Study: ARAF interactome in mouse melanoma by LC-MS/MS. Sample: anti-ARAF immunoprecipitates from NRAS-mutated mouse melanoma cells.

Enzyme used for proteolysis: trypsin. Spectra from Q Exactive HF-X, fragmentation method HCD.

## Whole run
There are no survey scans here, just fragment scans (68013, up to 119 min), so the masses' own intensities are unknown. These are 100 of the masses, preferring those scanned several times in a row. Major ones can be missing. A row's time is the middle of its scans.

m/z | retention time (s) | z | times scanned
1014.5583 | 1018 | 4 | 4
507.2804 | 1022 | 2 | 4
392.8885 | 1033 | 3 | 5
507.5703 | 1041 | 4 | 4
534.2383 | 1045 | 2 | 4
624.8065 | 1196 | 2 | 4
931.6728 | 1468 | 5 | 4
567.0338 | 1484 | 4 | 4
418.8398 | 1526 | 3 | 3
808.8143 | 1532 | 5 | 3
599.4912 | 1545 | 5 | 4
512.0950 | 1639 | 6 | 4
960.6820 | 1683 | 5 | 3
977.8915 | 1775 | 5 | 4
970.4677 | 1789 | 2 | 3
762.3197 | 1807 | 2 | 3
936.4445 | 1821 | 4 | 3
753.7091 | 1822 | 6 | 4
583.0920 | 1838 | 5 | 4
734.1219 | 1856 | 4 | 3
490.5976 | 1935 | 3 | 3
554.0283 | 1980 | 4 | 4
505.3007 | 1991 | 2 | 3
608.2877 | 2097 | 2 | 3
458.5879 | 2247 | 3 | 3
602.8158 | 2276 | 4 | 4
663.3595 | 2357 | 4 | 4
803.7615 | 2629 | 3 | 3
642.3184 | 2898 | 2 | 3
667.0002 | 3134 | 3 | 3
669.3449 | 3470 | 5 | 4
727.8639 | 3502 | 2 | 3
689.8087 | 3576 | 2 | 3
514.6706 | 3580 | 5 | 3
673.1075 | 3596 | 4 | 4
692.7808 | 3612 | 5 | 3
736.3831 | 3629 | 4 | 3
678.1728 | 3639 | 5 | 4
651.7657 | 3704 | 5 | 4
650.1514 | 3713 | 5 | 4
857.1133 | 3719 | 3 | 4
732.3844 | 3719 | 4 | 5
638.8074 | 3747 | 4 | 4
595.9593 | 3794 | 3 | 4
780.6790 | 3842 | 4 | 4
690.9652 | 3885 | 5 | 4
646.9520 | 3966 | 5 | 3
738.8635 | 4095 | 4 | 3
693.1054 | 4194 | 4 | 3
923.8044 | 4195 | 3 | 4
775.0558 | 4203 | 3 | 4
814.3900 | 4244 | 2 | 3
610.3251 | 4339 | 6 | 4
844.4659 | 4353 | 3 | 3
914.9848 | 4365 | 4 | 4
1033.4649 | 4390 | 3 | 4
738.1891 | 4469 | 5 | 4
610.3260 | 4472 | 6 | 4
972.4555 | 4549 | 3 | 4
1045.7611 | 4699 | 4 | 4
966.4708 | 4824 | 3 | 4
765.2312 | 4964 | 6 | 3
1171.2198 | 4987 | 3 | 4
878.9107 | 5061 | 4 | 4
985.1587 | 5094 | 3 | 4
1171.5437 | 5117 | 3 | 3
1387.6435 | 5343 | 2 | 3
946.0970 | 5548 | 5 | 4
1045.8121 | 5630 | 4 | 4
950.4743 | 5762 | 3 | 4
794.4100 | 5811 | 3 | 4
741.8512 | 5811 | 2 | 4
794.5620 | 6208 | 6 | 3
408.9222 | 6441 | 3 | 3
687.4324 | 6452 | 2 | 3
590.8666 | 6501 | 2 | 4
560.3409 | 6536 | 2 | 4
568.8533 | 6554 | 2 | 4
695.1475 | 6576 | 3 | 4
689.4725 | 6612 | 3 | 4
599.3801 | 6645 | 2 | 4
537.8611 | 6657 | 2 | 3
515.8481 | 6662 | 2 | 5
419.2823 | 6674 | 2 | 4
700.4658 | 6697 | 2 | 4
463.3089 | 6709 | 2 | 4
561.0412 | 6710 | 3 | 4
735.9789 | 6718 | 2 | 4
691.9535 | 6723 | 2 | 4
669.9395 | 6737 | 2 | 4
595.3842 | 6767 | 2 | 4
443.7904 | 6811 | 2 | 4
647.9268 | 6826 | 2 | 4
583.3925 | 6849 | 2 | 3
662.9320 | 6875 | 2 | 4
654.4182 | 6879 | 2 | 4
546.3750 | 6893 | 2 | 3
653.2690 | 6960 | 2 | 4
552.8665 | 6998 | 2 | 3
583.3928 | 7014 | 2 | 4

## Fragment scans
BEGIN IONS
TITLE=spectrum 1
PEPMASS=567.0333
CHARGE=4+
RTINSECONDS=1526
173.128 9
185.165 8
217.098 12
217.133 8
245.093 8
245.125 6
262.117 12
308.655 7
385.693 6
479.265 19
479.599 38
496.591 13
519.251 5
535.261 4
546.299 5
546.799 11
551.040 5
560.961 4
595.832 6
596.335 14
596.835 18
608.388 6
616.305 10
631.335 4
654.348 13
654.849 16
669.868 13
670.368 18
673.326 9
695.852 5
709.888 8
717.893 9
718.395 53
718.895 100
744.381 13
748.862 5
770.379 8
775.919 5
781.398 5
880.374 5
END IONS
Annotation:
a2: 173.128
y6^2: 308.655
y8^2: 385.693
y5: 519.251
y6: 616.305
y7: 673.326
b13-H2O^2: 695.852
y8: 770.379
Best hit: SLPPRGPHHLDNSSPGPGSEAR (prob. 60%)
Protein: Ataxin-2-like protein (Atxn2l, Q7TQH0), if the peptide is right

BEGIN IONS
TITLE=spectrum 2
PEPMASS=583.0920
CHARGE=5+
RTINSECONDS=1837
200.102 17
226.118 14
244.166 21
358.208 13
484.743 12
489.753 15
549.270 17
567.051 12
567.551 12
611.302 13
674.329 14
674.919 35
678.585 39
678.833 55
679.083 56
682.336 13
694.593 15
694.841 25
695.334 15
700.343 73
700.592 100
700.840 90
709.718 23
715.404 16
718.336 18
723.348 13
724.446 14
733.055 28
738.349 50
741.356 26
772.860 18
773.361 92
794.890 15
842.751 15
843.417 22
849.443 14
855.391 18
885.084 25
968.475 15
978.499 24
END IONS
Annotation:
y8^2: 484.743
y6: 718.336
y21^3: 842.751
y7: 855.391
y8: 968.475
Best hit: LSGQDVERGTFSHRHHVLHDQNVDK (prob. 60%)
Protein: 2-oxoglutarate dehydrogenase complex component E1 (Ogdh, Q60597), if the peptide is right

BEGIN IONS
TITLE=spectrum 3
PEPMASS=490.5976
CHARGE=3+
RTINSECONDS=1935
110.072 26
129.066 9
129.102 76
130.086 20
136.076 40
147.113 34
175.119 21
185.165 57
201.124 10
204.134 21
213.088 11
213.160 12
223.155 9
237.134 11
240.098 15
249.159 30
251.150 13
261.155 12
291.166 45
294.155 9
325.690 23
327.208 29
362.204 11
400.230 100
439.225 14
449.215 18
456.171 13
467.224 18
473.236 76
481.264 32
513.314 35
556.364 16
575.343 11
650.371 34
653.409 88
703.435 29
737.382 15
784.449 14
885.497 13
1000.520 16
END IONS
Annotation:
y1: 175.119
a2: 185.165
b2: 213.160
y6^2: 327.208
y6: 653.409
y7: 784.449
y8: 885.497
y9: 1000.520
Best hit: IVEQDTMPPKGVR (prob. 99%)
Protein: ATP-dependent RNA helicase DDX3X (Ddx3x, Q62167) (or a close relative)

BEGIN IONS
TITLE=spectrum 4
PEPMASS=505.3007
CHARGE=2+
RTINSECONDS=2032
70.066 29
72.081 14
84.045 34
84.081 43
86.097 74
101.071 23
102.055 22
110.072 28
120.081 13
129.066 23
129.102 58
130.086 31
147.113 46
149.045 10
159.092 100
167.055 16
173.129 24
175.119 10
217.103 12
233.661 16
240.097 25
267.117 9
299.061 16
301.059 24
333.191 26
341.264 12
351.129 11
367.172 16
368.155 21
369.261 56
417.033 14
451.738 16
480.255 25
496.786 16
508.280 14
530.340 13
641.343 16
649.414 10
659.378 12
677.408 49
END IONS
Annotation:
Imm-P: 70.066
Imm-V: 72.081
Imm-K-NH3: 84.081
Imm-L/I: 86.097
y1-H2O: 129.102
y1-NH3: 130.086
y1: 147.113
Imm-W: 159.092
b4^2: 233.661
y2: 333.191
a3: 341.264
b3: 369.261
precursor-NH3^2: 496.786
y5: 641.343
a6: 649.414
b6: 677.408
Best hit: RVLPPNWK (prob. 99%)
Protein: Small ribosomal subunit protein uS15 (Rps13, P62301)

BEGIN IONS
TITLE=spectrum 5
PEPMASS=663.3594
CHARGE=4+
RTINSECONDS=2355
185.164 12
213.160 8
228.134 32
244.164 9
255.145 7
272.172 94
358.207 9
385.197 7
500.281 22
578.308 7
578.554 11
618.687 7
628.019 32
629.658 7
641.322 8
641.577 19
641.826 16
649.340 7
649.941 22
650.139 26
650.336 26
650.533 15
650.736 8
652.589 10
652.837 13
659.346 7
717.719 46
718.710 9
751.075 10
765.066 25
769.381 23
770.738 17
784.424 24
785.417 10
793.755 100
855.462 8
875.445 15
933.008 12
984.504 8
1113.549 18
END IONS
Annotation:
b2: 228.134
y2-NH3: 255.145
y2: 272.172
y7^2: 385.197
y4: 500.281
y21^4: 578.308
y21^4 M+1: 578.554
b17^3: 628.019
b20^3: 717.719
y7: 769.381
y21^3: 770.738
b22^3: 793.755
b17-NH3^2: 933.008
Best hit: INIPPQRGPRPIREAGEPGDVEPR (prob. 60%)
Protein: Ras GTPase-activating protein-binding protein 1 (G3bp1, P97855), if the peptide is right

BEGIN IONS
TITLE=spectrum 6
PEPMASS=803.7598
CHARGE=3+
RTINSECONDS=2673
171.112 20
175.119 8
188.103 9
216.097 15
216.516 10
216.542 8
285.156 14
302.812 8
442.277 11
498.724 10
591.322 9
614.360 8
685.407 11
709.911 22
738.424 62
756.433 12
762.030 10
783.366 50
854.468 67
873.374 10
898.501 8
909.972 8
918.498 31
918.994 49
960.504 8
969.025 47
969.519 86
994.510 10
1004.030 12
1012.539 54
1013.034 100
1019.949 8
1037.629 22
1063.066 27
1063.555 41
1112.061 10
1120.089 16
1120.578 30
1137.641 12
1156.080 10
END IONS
Annotation:
b2: 171.112
y1: 175.119
internal-NT-CO: 188.103
internal-NT: 216.097
b3: 285.156
y4: 442.277
y6: 614.360
y7: 685.407
y15^2: 709.911
y16^2: 738.424
y8: 756.433
y18^2: 854.468
y10: 898.501
y19-NH3^2: 909.972
y19^2: 918.498
y19^2 M+1: 918.994
y20-NH3^2: 960.504
y20^2: 969.025
y20^2 M+1: 969.519
y21-NH3^2: 1004.030
y21^2: 1012.539
y21^2 M+1: 1013.034
y22^2: 1063.066
y23^2: 1120.089
y13: 1137.641
Best hit: VANTSTQTMGPR(+28.03)PAAAAAAATPAVR (prob. 85%)
Protein: Polyadenylate-binding protein 1 (Pabpc1, P29341)

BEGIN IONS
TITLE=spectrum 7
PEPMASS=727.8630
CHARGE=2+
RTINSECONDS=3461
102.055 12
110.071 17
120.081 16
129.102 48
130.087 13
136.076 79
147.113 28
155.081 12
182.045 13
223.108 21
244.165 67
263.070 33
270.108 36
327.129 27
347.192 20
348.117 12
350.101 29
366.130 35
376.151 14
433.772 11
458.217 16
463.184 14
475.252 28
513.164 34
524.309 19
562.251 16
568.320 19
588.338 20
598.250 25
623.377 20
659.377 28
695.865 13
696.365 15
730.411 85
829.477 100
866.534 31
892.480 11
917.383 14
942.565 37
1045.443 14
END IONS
Annotation:
Imm-E: 102.055
y1-H2O: 129.102
y1-NH3: 130.087
Imm-Y: 136.076
y1: 147.113
a2: 223.108
internal-DM(+15.99): 263.070
y3: 347.192
b3-H2O: 348.117
internal-SDM(+15.99): 350.101
b3: 366.130
internal-DM(+15.99)I: 376.151
internal-SDM(+15.99)I: 463.184
y4: 475.252
b4: 513.164
b5-CH4SO: 562.251
y5: 588.338
y6: 659.377
precursor-CH4SO^2: 695.865
precursor-CH4SO^2 M+1: 696.365
y7: 730.411
y8: 829.477
y9: 942.565
Best hit: YSDM(+15.99)IVAAIQAEK (prob. 99%)
Protein: Histone H1.0 (H1-0, P10922)

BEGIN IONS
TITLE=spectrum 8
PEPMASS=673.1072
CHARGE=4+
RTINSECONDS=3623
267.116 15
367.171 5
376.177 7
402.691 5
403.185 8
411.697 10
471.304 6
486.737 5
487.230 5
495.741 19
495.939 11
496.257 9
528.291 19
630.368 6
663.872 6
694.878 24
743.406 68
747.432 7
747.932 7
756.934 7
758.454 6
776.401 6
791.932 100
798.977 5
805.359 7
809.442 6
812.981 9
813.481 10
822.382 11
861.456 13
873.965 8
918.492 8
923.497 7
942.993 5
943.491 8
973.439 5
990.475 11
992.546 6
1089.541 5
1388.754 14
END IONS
Annotation:
b6-H2O^2: 367.171
b6^2: 376.177
b7-H2O^2: 402.691
b7-NH3^2: 403.185
b7^2: 411.697
y4: 471.304
b9-H2O^2: 495.741
y14^3: 495.939
y15^3: 528.291
y13^2: 694.878
y14^2: 743.406
y7: 758.454
b15-NH3^2: 776.401
y15^2: 791.932
b7-NH3: 805.359
b7: 822.382
b9-H2O: 990.475
y9: 992.546
b10-H2O: 1089.541
y13: 1388.754
Best hit: QQHQTQAVSVPPPGLESFSSLAKPR (prob. 90%)
Protein: Ubiquitin-associated protein 2 (Ubap2, Q91VX2)

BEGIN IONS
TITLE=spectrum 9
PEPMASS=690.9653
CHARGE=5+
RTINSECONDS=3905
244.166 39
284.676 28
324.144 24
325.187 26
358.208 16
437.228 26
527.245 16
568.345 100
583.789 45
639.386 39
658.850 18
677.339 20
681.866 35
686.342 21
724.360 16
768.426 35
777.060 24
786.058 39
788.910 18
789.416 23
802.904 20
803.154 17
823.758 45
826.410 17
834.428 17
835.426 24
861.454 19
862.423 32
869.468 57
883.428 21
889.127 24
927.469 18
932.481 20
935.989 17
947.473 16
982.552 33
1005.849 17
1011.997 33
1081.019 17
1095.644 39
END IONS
Annotation:
y2: 244.166
y5^2: 284.676
internal-WH: 324.144
internal-PLN: 325.187
y3: 358.208
b3: 437.228
y5: 568.345
y6: 639.386
y7: 768.426
b19^3: 786.058
b20^3: 823.758
b13^2: 834.428
b21^3: 861.454
y8: 869.468
b15^2: 947.473
y9: 982.552
b16^2: 1011.997
y10: 1095.644
Best hit: IWHHTFYNELRVAPEEHPVLLTEAPLNPK (prob. 90%)
Protein: Actin, cytoplasmic 2 (Actg1, P63260) (or a close relative)

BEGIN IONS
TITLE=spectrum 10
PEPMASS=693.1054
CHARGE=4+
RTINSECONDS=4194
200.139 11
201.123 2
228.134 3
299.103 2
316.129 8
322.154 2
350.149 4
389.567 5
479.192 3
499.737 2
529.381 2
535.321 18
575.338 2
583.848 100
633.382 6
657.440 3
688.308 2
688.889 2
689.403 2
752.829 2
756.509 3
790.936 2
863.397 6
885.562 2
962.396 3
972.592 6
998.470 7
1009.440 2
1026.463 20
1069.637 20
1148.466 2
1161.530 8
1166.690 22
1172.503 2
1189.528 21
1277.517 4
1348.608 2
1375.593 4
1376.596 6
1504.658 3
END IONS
Annotation:
a2: 200.139
b2: 228.134
internal-WE: 316.129
internal-YW-CO: 322.154
internal-YW: 350.149
y10^3: 389.567
internal-YWE: 479.192
y4: 529.381
y9^2: 535.321
y10-NH3^2: 575.338
y10^2: 583.848
y11^2: 633.382
y5: 657.440
b11^2: 688.308
b12^2: 752.829
y6: 756.509
y13^2: 790.936
b8: 863.397
y8: 972.592
a9: 998.470
b9-NH3: 1009.440
b9: 1026.463
y9: 1069.637
a10: 1161.530
y10: 1166.690
b10-NH3: 1172.503
b10: 1189.528
b12: 1504.658
Best hit: NLGYRDSGYYWEVPPSEVQLLKR (prob. 99%)
Protein: Serine/threonine-protein kinase A-Raf (Araf, P04627)

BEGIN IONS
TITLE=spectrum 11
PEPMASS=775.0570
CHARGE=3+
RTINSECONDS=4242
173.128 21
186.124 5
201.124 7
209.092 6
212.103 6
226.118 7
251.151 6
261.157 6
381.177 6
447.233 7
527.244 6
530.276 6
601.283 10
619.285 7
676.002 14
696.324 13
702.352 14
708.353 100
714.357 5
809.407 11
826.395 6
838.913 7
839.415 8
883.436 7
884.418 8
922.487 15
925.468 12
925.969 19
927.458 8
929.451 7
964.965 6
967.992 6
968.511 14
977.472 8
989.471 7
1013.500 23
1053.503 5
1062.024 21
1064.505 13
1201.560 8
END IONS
Annotation:
a2: 173.128
b2: 201.124
y2: 261.157
internal-PPAD: 381.177
y3: 447.233
y10^2: 601.283
y5: 619.285
y18^3: 676.002
y19^3: 708.353
y12^2: 714.357
y16^2: 929.451
y17^2: 964.965
y8: 977.472
y18^2: 1013.500
y19-NH3^2: 1053.503
y19^2: 1062.024
y9: 1064.505
y10: 1201.560
Best hit: SLPPADISDIIHSTEKGDWNK (prob. 99%)
Protein: E3 ubiquitin-protein ligase MYCBP2 (Mycbp2, Q7TPH6)

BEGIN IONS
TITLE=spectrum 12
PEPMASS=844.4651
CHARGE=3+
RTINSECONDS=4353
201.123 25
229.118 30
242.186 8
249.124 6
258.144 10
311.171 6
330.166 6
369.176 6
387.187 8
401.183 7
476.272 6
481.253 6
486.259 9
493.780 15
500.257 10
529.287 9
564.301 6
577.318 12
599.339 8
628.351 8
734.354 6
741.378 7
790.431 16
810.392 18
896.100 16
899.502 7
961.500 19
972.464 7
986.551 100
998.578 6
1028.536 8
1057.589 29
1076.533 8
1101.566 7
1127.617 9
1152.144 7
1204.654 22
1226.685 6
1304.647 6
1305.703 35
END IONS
Annotation:
a2: 201.123
b2: 229.118
internal-LK: 242.186
internal-TF: 249.124
internal-TGV: 258.144
internal-PVN: 311.171
b3: 330.166
b4-H2O: 369.176
b4: 387.187
internal-PGM(+15.99)V: 401.183
y4: 476.272
b5: 486.259
y9^2: 493.780
internal-PGM(+15.99)VV: 500.257
y5: 577.318
b6: 599.339
y7: 790.431
y9: 986.551
b10: 1028.536
y10: 1057.589
b11: 1127.617
y22^2: 1152.144
y11: 1204.654
b12: 1226.685
y12: 1305.703
Best hit: VETGVLKPGM(+15.99)VVTFAPVNVTTEVK (prob. 98%)
Protein: Elongation factor 1-alpha 1 (Eef1a1, P10126)

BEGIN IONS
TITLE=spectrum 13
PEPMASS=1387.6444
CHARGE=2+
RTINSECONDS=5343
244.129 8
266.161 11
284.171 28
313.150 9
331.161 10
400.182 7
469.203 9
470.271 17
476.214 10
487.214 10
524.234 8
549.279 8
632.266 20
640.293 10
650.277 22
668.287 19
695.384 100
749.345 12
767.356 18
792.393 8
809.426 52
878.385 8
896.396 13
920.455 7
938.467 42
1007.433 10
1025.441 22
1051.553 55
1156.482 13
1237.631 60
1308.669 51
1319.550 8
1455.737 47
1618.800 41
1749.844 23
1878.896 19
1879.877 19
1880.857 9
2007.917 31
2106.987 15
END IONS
Annotation:
b3: 244.129
y2-H2O: 266.161
y2: 284.171
b4-H2O: 313.150
b4: 331.161
b5-H2O: 400.182
internal-ENPQ: 469.203
y4: 470.271
b6-H2O: 487.214
internal-PQSVH: 549.279
a7: 640.293
b7-H2O: 650.277
b7: 668.287
y6: 695.384
b8-H2O: 749.345
b8: 767.356
y7-NH3: 792.393
y7: 809.426
b9-H2O: 878.385
b9: 896.396
y8-H2O: 920.455
y8: 938.467
b10-H2O: 1007.433
b10: 1025.441
y9: 1051.553
b11: 1156.482
y10: 1237.631
y11: 1308.669
b12: 1319.550
y12: 1455.737
y13: 1618.800
y14: 1749.844
y15: 1878.896
y16: 2007.917
y17: 2106.987
Best hit: SGVSSSYVEEMYFAWLENPQSVHK (prob. 99%)
Protein: 2-oxoglutarate dehydrogenase-like, mitochondrial (Ogdhl, B2RXT3)

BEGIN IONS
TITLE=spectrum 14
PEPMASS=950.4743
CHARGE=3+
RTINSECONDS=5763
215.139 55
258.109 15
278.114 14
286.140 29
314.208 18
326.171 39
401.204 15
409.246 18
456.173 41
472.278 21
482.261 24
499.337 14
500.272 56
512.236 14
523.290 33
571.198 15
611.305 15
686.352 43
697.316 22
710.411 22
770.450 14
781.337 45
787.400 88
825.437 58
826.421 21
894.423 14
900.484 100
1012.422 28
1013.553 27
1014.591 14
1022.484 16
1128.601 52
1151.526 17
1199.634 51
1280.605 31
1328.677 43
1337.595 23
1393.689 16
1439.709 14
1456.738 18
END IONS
Annotation:
b2: 215.139
internal-QE: 258.109
internal-YN: 278.114
internal-VGE: 286.140
b3: 314.208
internal-PLD: 326.171
y3: 409.246
internal-DPDQ: 456.173
a5: 472.278
b5-H2O: 482.261
b5: 500.272
y4: 523.290
y5: 686.352
internal-PDQDLQ: 697.316
b7: 710.411
y6: 787.400
b8: 825.437
y7: 900.484
y9: 1128.601
y10: 1199.634
b12: 1280.605
y11: 1328.677
b13: 1393.689
y12-NH3: 1439.709
y12: 1456.738
Best hit: TLVGEPLDPDQDLQEADILTYNYVK (prob. 99%)
Protein: HECT domain E3 ubiquitin protein ligase 4 (Hectd4, E9Q2E4)

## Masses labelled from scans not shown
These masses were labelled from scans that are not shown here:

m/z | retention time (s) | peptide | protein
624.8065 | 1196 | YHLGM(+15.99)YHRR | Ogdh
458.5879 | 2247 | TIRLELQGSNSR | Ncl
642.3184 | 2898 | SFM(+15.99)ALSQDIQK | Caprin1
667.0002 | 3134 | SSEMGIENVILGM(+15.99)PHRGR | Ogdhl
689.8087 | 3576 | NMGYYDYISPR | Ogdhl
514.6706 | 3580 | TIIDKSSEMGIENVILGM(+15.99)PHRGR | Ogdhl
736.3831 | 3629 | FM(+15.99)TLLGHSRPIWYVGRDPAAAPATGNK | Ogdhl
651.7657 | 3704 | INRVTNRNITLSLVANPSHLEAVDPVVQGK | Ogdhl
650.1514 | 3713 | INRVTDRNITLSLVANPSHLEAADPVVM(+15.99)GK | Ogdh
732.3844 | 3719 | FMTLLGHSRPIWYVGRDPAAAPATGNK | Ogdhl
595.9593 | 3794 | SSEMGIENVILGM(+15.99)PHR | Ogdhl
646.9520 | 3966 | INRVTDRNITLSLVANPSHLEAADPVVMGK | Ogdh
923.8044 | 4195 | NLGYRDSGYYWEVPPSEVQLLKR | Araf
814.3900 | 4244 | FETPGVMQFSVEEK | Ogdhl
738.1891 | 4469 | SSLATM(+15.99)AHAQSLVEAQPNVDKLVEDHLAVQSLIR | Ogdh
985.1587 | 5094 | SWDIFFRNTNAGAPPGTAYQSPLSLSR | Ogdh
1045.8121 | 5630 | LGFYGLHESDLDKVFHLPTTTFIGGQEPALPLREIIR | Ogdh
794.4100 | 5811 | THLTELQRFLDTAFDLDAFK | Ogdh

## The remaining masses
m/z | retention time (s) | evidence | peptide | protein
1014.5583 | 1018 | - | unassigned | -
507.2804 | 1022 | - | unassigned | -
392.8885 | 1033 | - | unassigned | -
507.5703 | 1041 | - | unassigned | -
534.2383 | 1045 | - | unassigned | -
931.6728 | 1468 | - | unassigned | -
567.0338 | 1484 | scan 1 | SLPPRGPHHLDNSSPGPGSEAR (uncertain) | Atxn2l, if the peptide is right
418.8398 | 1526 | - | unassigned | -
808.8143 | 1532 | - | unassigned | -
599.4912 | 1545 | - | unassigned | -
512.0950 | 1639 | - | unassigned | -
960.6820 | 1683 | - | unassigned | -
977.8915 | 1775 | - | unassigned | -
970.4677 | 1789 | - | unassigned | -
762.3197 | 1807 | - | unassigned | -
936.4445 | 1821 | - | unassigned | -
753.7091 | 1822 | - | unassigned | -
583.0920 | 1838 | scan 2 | LSGQDVERGTFSHRHHVLHDQNVDK (uncertain) | Ogdh, if the peptide is right
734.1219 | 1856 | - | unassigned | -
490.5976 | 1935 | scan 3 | IVEQDTMPPKGVR | Ddx3x (or a close relative)
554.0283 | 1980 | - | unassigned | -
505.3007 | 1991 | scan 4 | RVLPPNWK | Rps13
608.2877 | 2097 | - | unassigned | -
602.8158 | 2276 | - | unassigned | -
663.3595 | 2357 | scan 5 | INIPPQRGPRPIREAGEPGDVEPR (uncertain) | G3bp1, if the peptide is right
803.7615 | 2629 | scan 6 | VANTSTQTMGPR(+28.03)PAAAAAAATPAVR | Pabpc1
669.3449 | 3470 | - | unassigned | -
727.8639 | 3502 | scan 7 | YSDM(+15.99)IVAAIQAEK | H1-0
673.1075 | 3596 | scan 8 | QQHQTQAVSVPPPGLESFSSLAKPR | Ubap2
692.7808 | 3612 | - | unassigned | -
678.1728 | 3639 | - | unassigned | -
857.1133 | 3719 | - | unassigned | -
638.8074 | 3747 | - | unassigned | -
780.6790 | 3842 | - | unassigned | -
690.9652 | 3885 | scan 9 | IWHHTFYNELRVAPEEHPVLLTEAPLNPK | Actg1 (or a close relative)
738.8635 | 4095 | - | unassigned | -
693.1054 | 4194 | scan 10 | NLGYRDSGYYWEVPPSEVQLLKR | Araf
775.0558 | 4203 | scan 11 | SLPPADISDIIHSTEKGDWNK | Mycbp2
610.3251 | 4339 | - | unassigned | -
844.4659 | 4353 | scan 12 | VETGVLKPGM(+15.99)VVTFAPVNVTTEVK | Eef1a1
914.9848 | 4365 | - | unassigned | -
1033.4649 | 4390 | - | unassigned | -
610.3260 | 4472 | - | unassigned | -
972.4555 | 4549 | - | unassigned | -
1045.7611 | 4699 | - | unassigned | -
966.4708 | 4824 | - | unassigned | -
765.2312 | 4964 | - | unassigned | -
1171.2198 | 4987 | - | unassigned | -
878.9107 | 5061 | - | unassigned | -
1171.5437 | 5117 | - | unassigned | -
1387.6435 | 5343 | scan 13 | SGVSSSYVEEMYFAWLENPQSVHK | Ogdhl
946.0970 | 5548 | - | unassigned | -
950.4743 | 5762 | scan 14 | TLVGEPLDPDQDLQEADILTYNYVK | Hectd4
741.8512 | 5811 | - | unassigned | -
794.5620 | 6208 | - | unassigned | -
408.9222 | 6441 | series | likely a PEG-type polymer or detergent, one of a series with steps of C2H4O | -
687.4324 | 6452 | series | likely a PEG-type polymer or detergent, one of a series with steps of C2H4O | -
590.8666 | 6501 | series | likely a PEG-type polymer or detergent, one of a series with steps of C2H4O | -
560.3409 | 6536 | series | likely a PEG-type polymer or detergent, one of a series with steps of C2H4O | -
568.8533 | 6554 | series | likely a PEG-type polymer or detergent, one of a series with steps of C2H4O | -
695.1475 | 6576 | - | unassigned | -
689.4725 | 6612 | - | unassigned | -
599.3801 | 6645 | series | likely a PEG-type polymer or detergent, one of a series with steps of C2H4O | -
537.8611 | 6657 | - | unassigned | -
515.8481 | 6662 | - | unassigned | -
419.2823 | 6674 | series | likely a PEG-type polymer or detergent, one of a series with steps of C2H4O | -
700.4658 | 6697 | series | likely a PEG-type polymer or detergent, one of a series with steps of C2H4O | -
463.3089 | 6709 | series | likely a PEG-type polymer or detergent, one of a series with steps of C2H4O | -
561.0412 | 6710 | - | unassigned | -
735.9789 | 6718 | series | likely a PEG-type polymer or detergent, one of a series with steps of C2H4O | -
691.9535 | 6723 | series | likely a PEG-type polymer or detergent, one of a series with steps of C2H4O | -
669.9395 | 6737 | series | likely a PEG-type polymer or detergent, one of a series with steps of C2H4O | -
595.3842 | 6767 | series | likely a PEG-type polymer or detergent, one of a series with steps of C2H4O | -
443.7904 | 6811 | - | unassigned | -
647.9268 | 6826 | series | likely a PEG-type polymer or detergent, one of a series with steps of C2H4O | -
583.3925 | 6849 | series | likely a PEG-type polymer or detergent, one of a series with steps of C2H4O | -
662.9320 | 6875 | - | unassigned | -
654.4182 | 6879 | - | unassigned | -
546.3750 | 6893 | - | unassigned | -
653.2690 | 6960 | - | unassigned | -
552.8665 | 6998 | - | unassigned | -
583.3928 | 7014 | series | likely a PEG-type polymer or detergent, one of a series with steps of C2H4O | -

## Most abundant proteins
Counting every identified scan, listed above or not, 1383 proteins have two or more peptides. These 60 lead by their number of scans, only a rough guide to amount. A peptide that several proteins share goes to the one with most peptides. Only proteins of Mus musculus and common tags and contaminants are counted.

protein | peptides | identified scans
2-oxoglutarate dehydrogenase complex component E1 (Ogdh, Q60597) | 188 | 932
2-oxoglutarate dehydrogenase-like, mitochondrial (Ogdhl, B2RXT3) | 128 | 723
Immunoglobulin G-binding protein A (spa, P38507, Staphylococcus aureus), a common contaminant | 132 | 633
E3 ubiquitin-protein ligase MYCBP2 (Mycbp2, Q7TPH6) | 237 | 529
HECT domain E3 ubiquitin protein ligase 4 (Hectd4, E9Q2E4) | 234 | 500
Ataxin-2-like protein (Atxn2l, Q7TQH0) | 92 | 273
Treacle protein (Tcof1, O08784) | 104 | 201
Serine/threonine-protein kinase A-Raf (Araf, P04627) | 67 | 198
Alpha-ketoglutarate dehydrogenase component 4 (Kgd4, Q9CQX8) | 38 | 195
Polyadenylate-binding protein 1 (Pabpc1, P29341) | 62 | 152
Elongation factor 1-alpha 1 (Eef1a1, P10126) | 39 | 142
FMR1-interacting protein NUFIP2 (Nufip2, Q5F2E7) | 56 | 141
Serine/threonine-protein kinase WNK1 (Wnk1, P83741) | 68 | 123
Heat shock protein HSP 90-beta (Hsp90ab1, P11499) | 55 | 119
Protein PRRC2C (Prrc2c, Q3TLH4) | 71 | 110
Heat shock cognate 71 kDa protein (Hspa8, P63017) | 45 | 108
Phosphofurin acidic cluster sorting protein 1 (Pacs1, Q8K212) | 64 | 107
Uridine-cytidine kinase-like 1 (Uckl1, Q91YL3) | 37 | 106
Protein phosphatase 1 regulatory subunit 12A (Ppp1r12a, Q9DBR7) | 63 | 98
A-kinase anchoring protein 17A (Akap17a, A0AAA9WW07) | 58 | 98
ATP-dependent RNA helicase DDX3X (Ddx3x, Q62167) | 55 | 85
Myotubularin-related protein 13 (Sbf2, E9PXF8) | 63 | 84
Heterogeneous nuclear ribonucleoprotein M (Hnrnpm, Q9D0E1) | 48 | 82
Small ribosomal subunit protein eS1 (Rps3a, P97351) | 32 | 81
Calcineurin-binding protein cabin-1 (Cabin1, G3X8Q1) | 60 | 79
Small ribosomal subunit protein eS24 (Rps24, P62849) | 17 | 79
Eukaryotic translation initiation factor 3 subunit A (Eif3a, P23116) | 55 | 77
Nucleolin (Ncl, P09405) | 44 | 76
Probable ATP-dependent RNA helicase DDX6 (Ddx6, P54823) | 26 | 76
Ras GTPase-activating protein-binding protein 2 (G3bp2, P97379) | 33 | 72
Fragile X messenger ribonucleoprotein 1 (Fmr1, P35922) | 44 | 71
60 kDa heat shock protein, mitochondrial (Hspd1, P63038) | 40 | 71
Endoplasmic reticulum chaperone BiP (Hspa5, P20029) | 39 | 71
Dihydrolipoyllysine-residue succinyltransferase component of 2-oxoglutarate dehydrogenase complex, mitochondrial (Dlst, Q9D2G2) | 20 | 71
Splicing factor, proline- and glutamine-rich (Sfpq, Q8VIJ6) | 46 | 70
Heterogeneous nuclear ribonucleoprotein K (Hnrnpk, P61979) | 37 | 70
RNA-binding protein FXR1 (Fxr1, Q61584) | 37 | 66
Hsp90 co-chaperone Cdc37 (Cdc37, Q61081) | 30 | 66
Glyceraldehyde-3-phosphate dehydrogenase (Gapdh, P16858) | 23 | 66
Non-POU domain-containing octamer-binding protein (Nono, Q99K48) | 33 | 64
Small ribosomal subunit protein eS4 (Rps4x, P62702) | 39 | 63
Large ribosomal subunit protein uL23 (Rpl23a, P62751) | 20 | 63
Filamin A-interacting protein 1-like (Filip1l, Q6P6L0) | 44 | 61
Chromodomain-helicase-DNA-binding protein 4 (Chd4, Q6PDQ2) | 39 | 60
Small ribosomal subunit protein eS6 (Rps6, P62754) | 29 | 60
Uridine-cytidine kinase 2 (Uck2, Q99PM9) | 22 | 60
Uridine-cytidine kinase 1 (Uck1, P52623) | 29 | 59
Large ribosomal subunit protein uL29 (Rpl35, Q6ZWV7) | 19 | 59
Heat shock protein HSP 90-alpha (Hsp90aa1, P07901) | 29 | 58
Histone H1.0 (H1-0, P10922) | 18 | 58
Constitutive coactivator of PPAR-gamma-like protein 1 (FAM120A, Q6A0A9) | 34 | 57
T-complex protein 1 subunit theta (Cct8, P42932) | 32 | 57
T-complex protein 1 subunit alpha (Tcp1, P11983) | 30 | 56
Actin, cytoplasmic 2 (Actg1, P63260) (or a close relative) | 25 | 56
T-complex protein 1 subunit delta (Cct4, P80315) | 29 | 55
Small ribosomal subunit protein eS7 (Rps7, P62082) | 22 | 55
Serine/arginine repetitive matrix protein 2 (Srrm2, Q8BTI8) | 40 | 54
Multifunctional protein CAD (Cad, B2RQC6) | 41 | 53
Eukaryotic translation initiation factor 4 gamma 1 (Eif4g1, Q6NZJ6) | 38 | 53
General transcription factor II-I repeat domain-containing protein 1 (Gtf2ird1, Q9JI57) | 33 | 53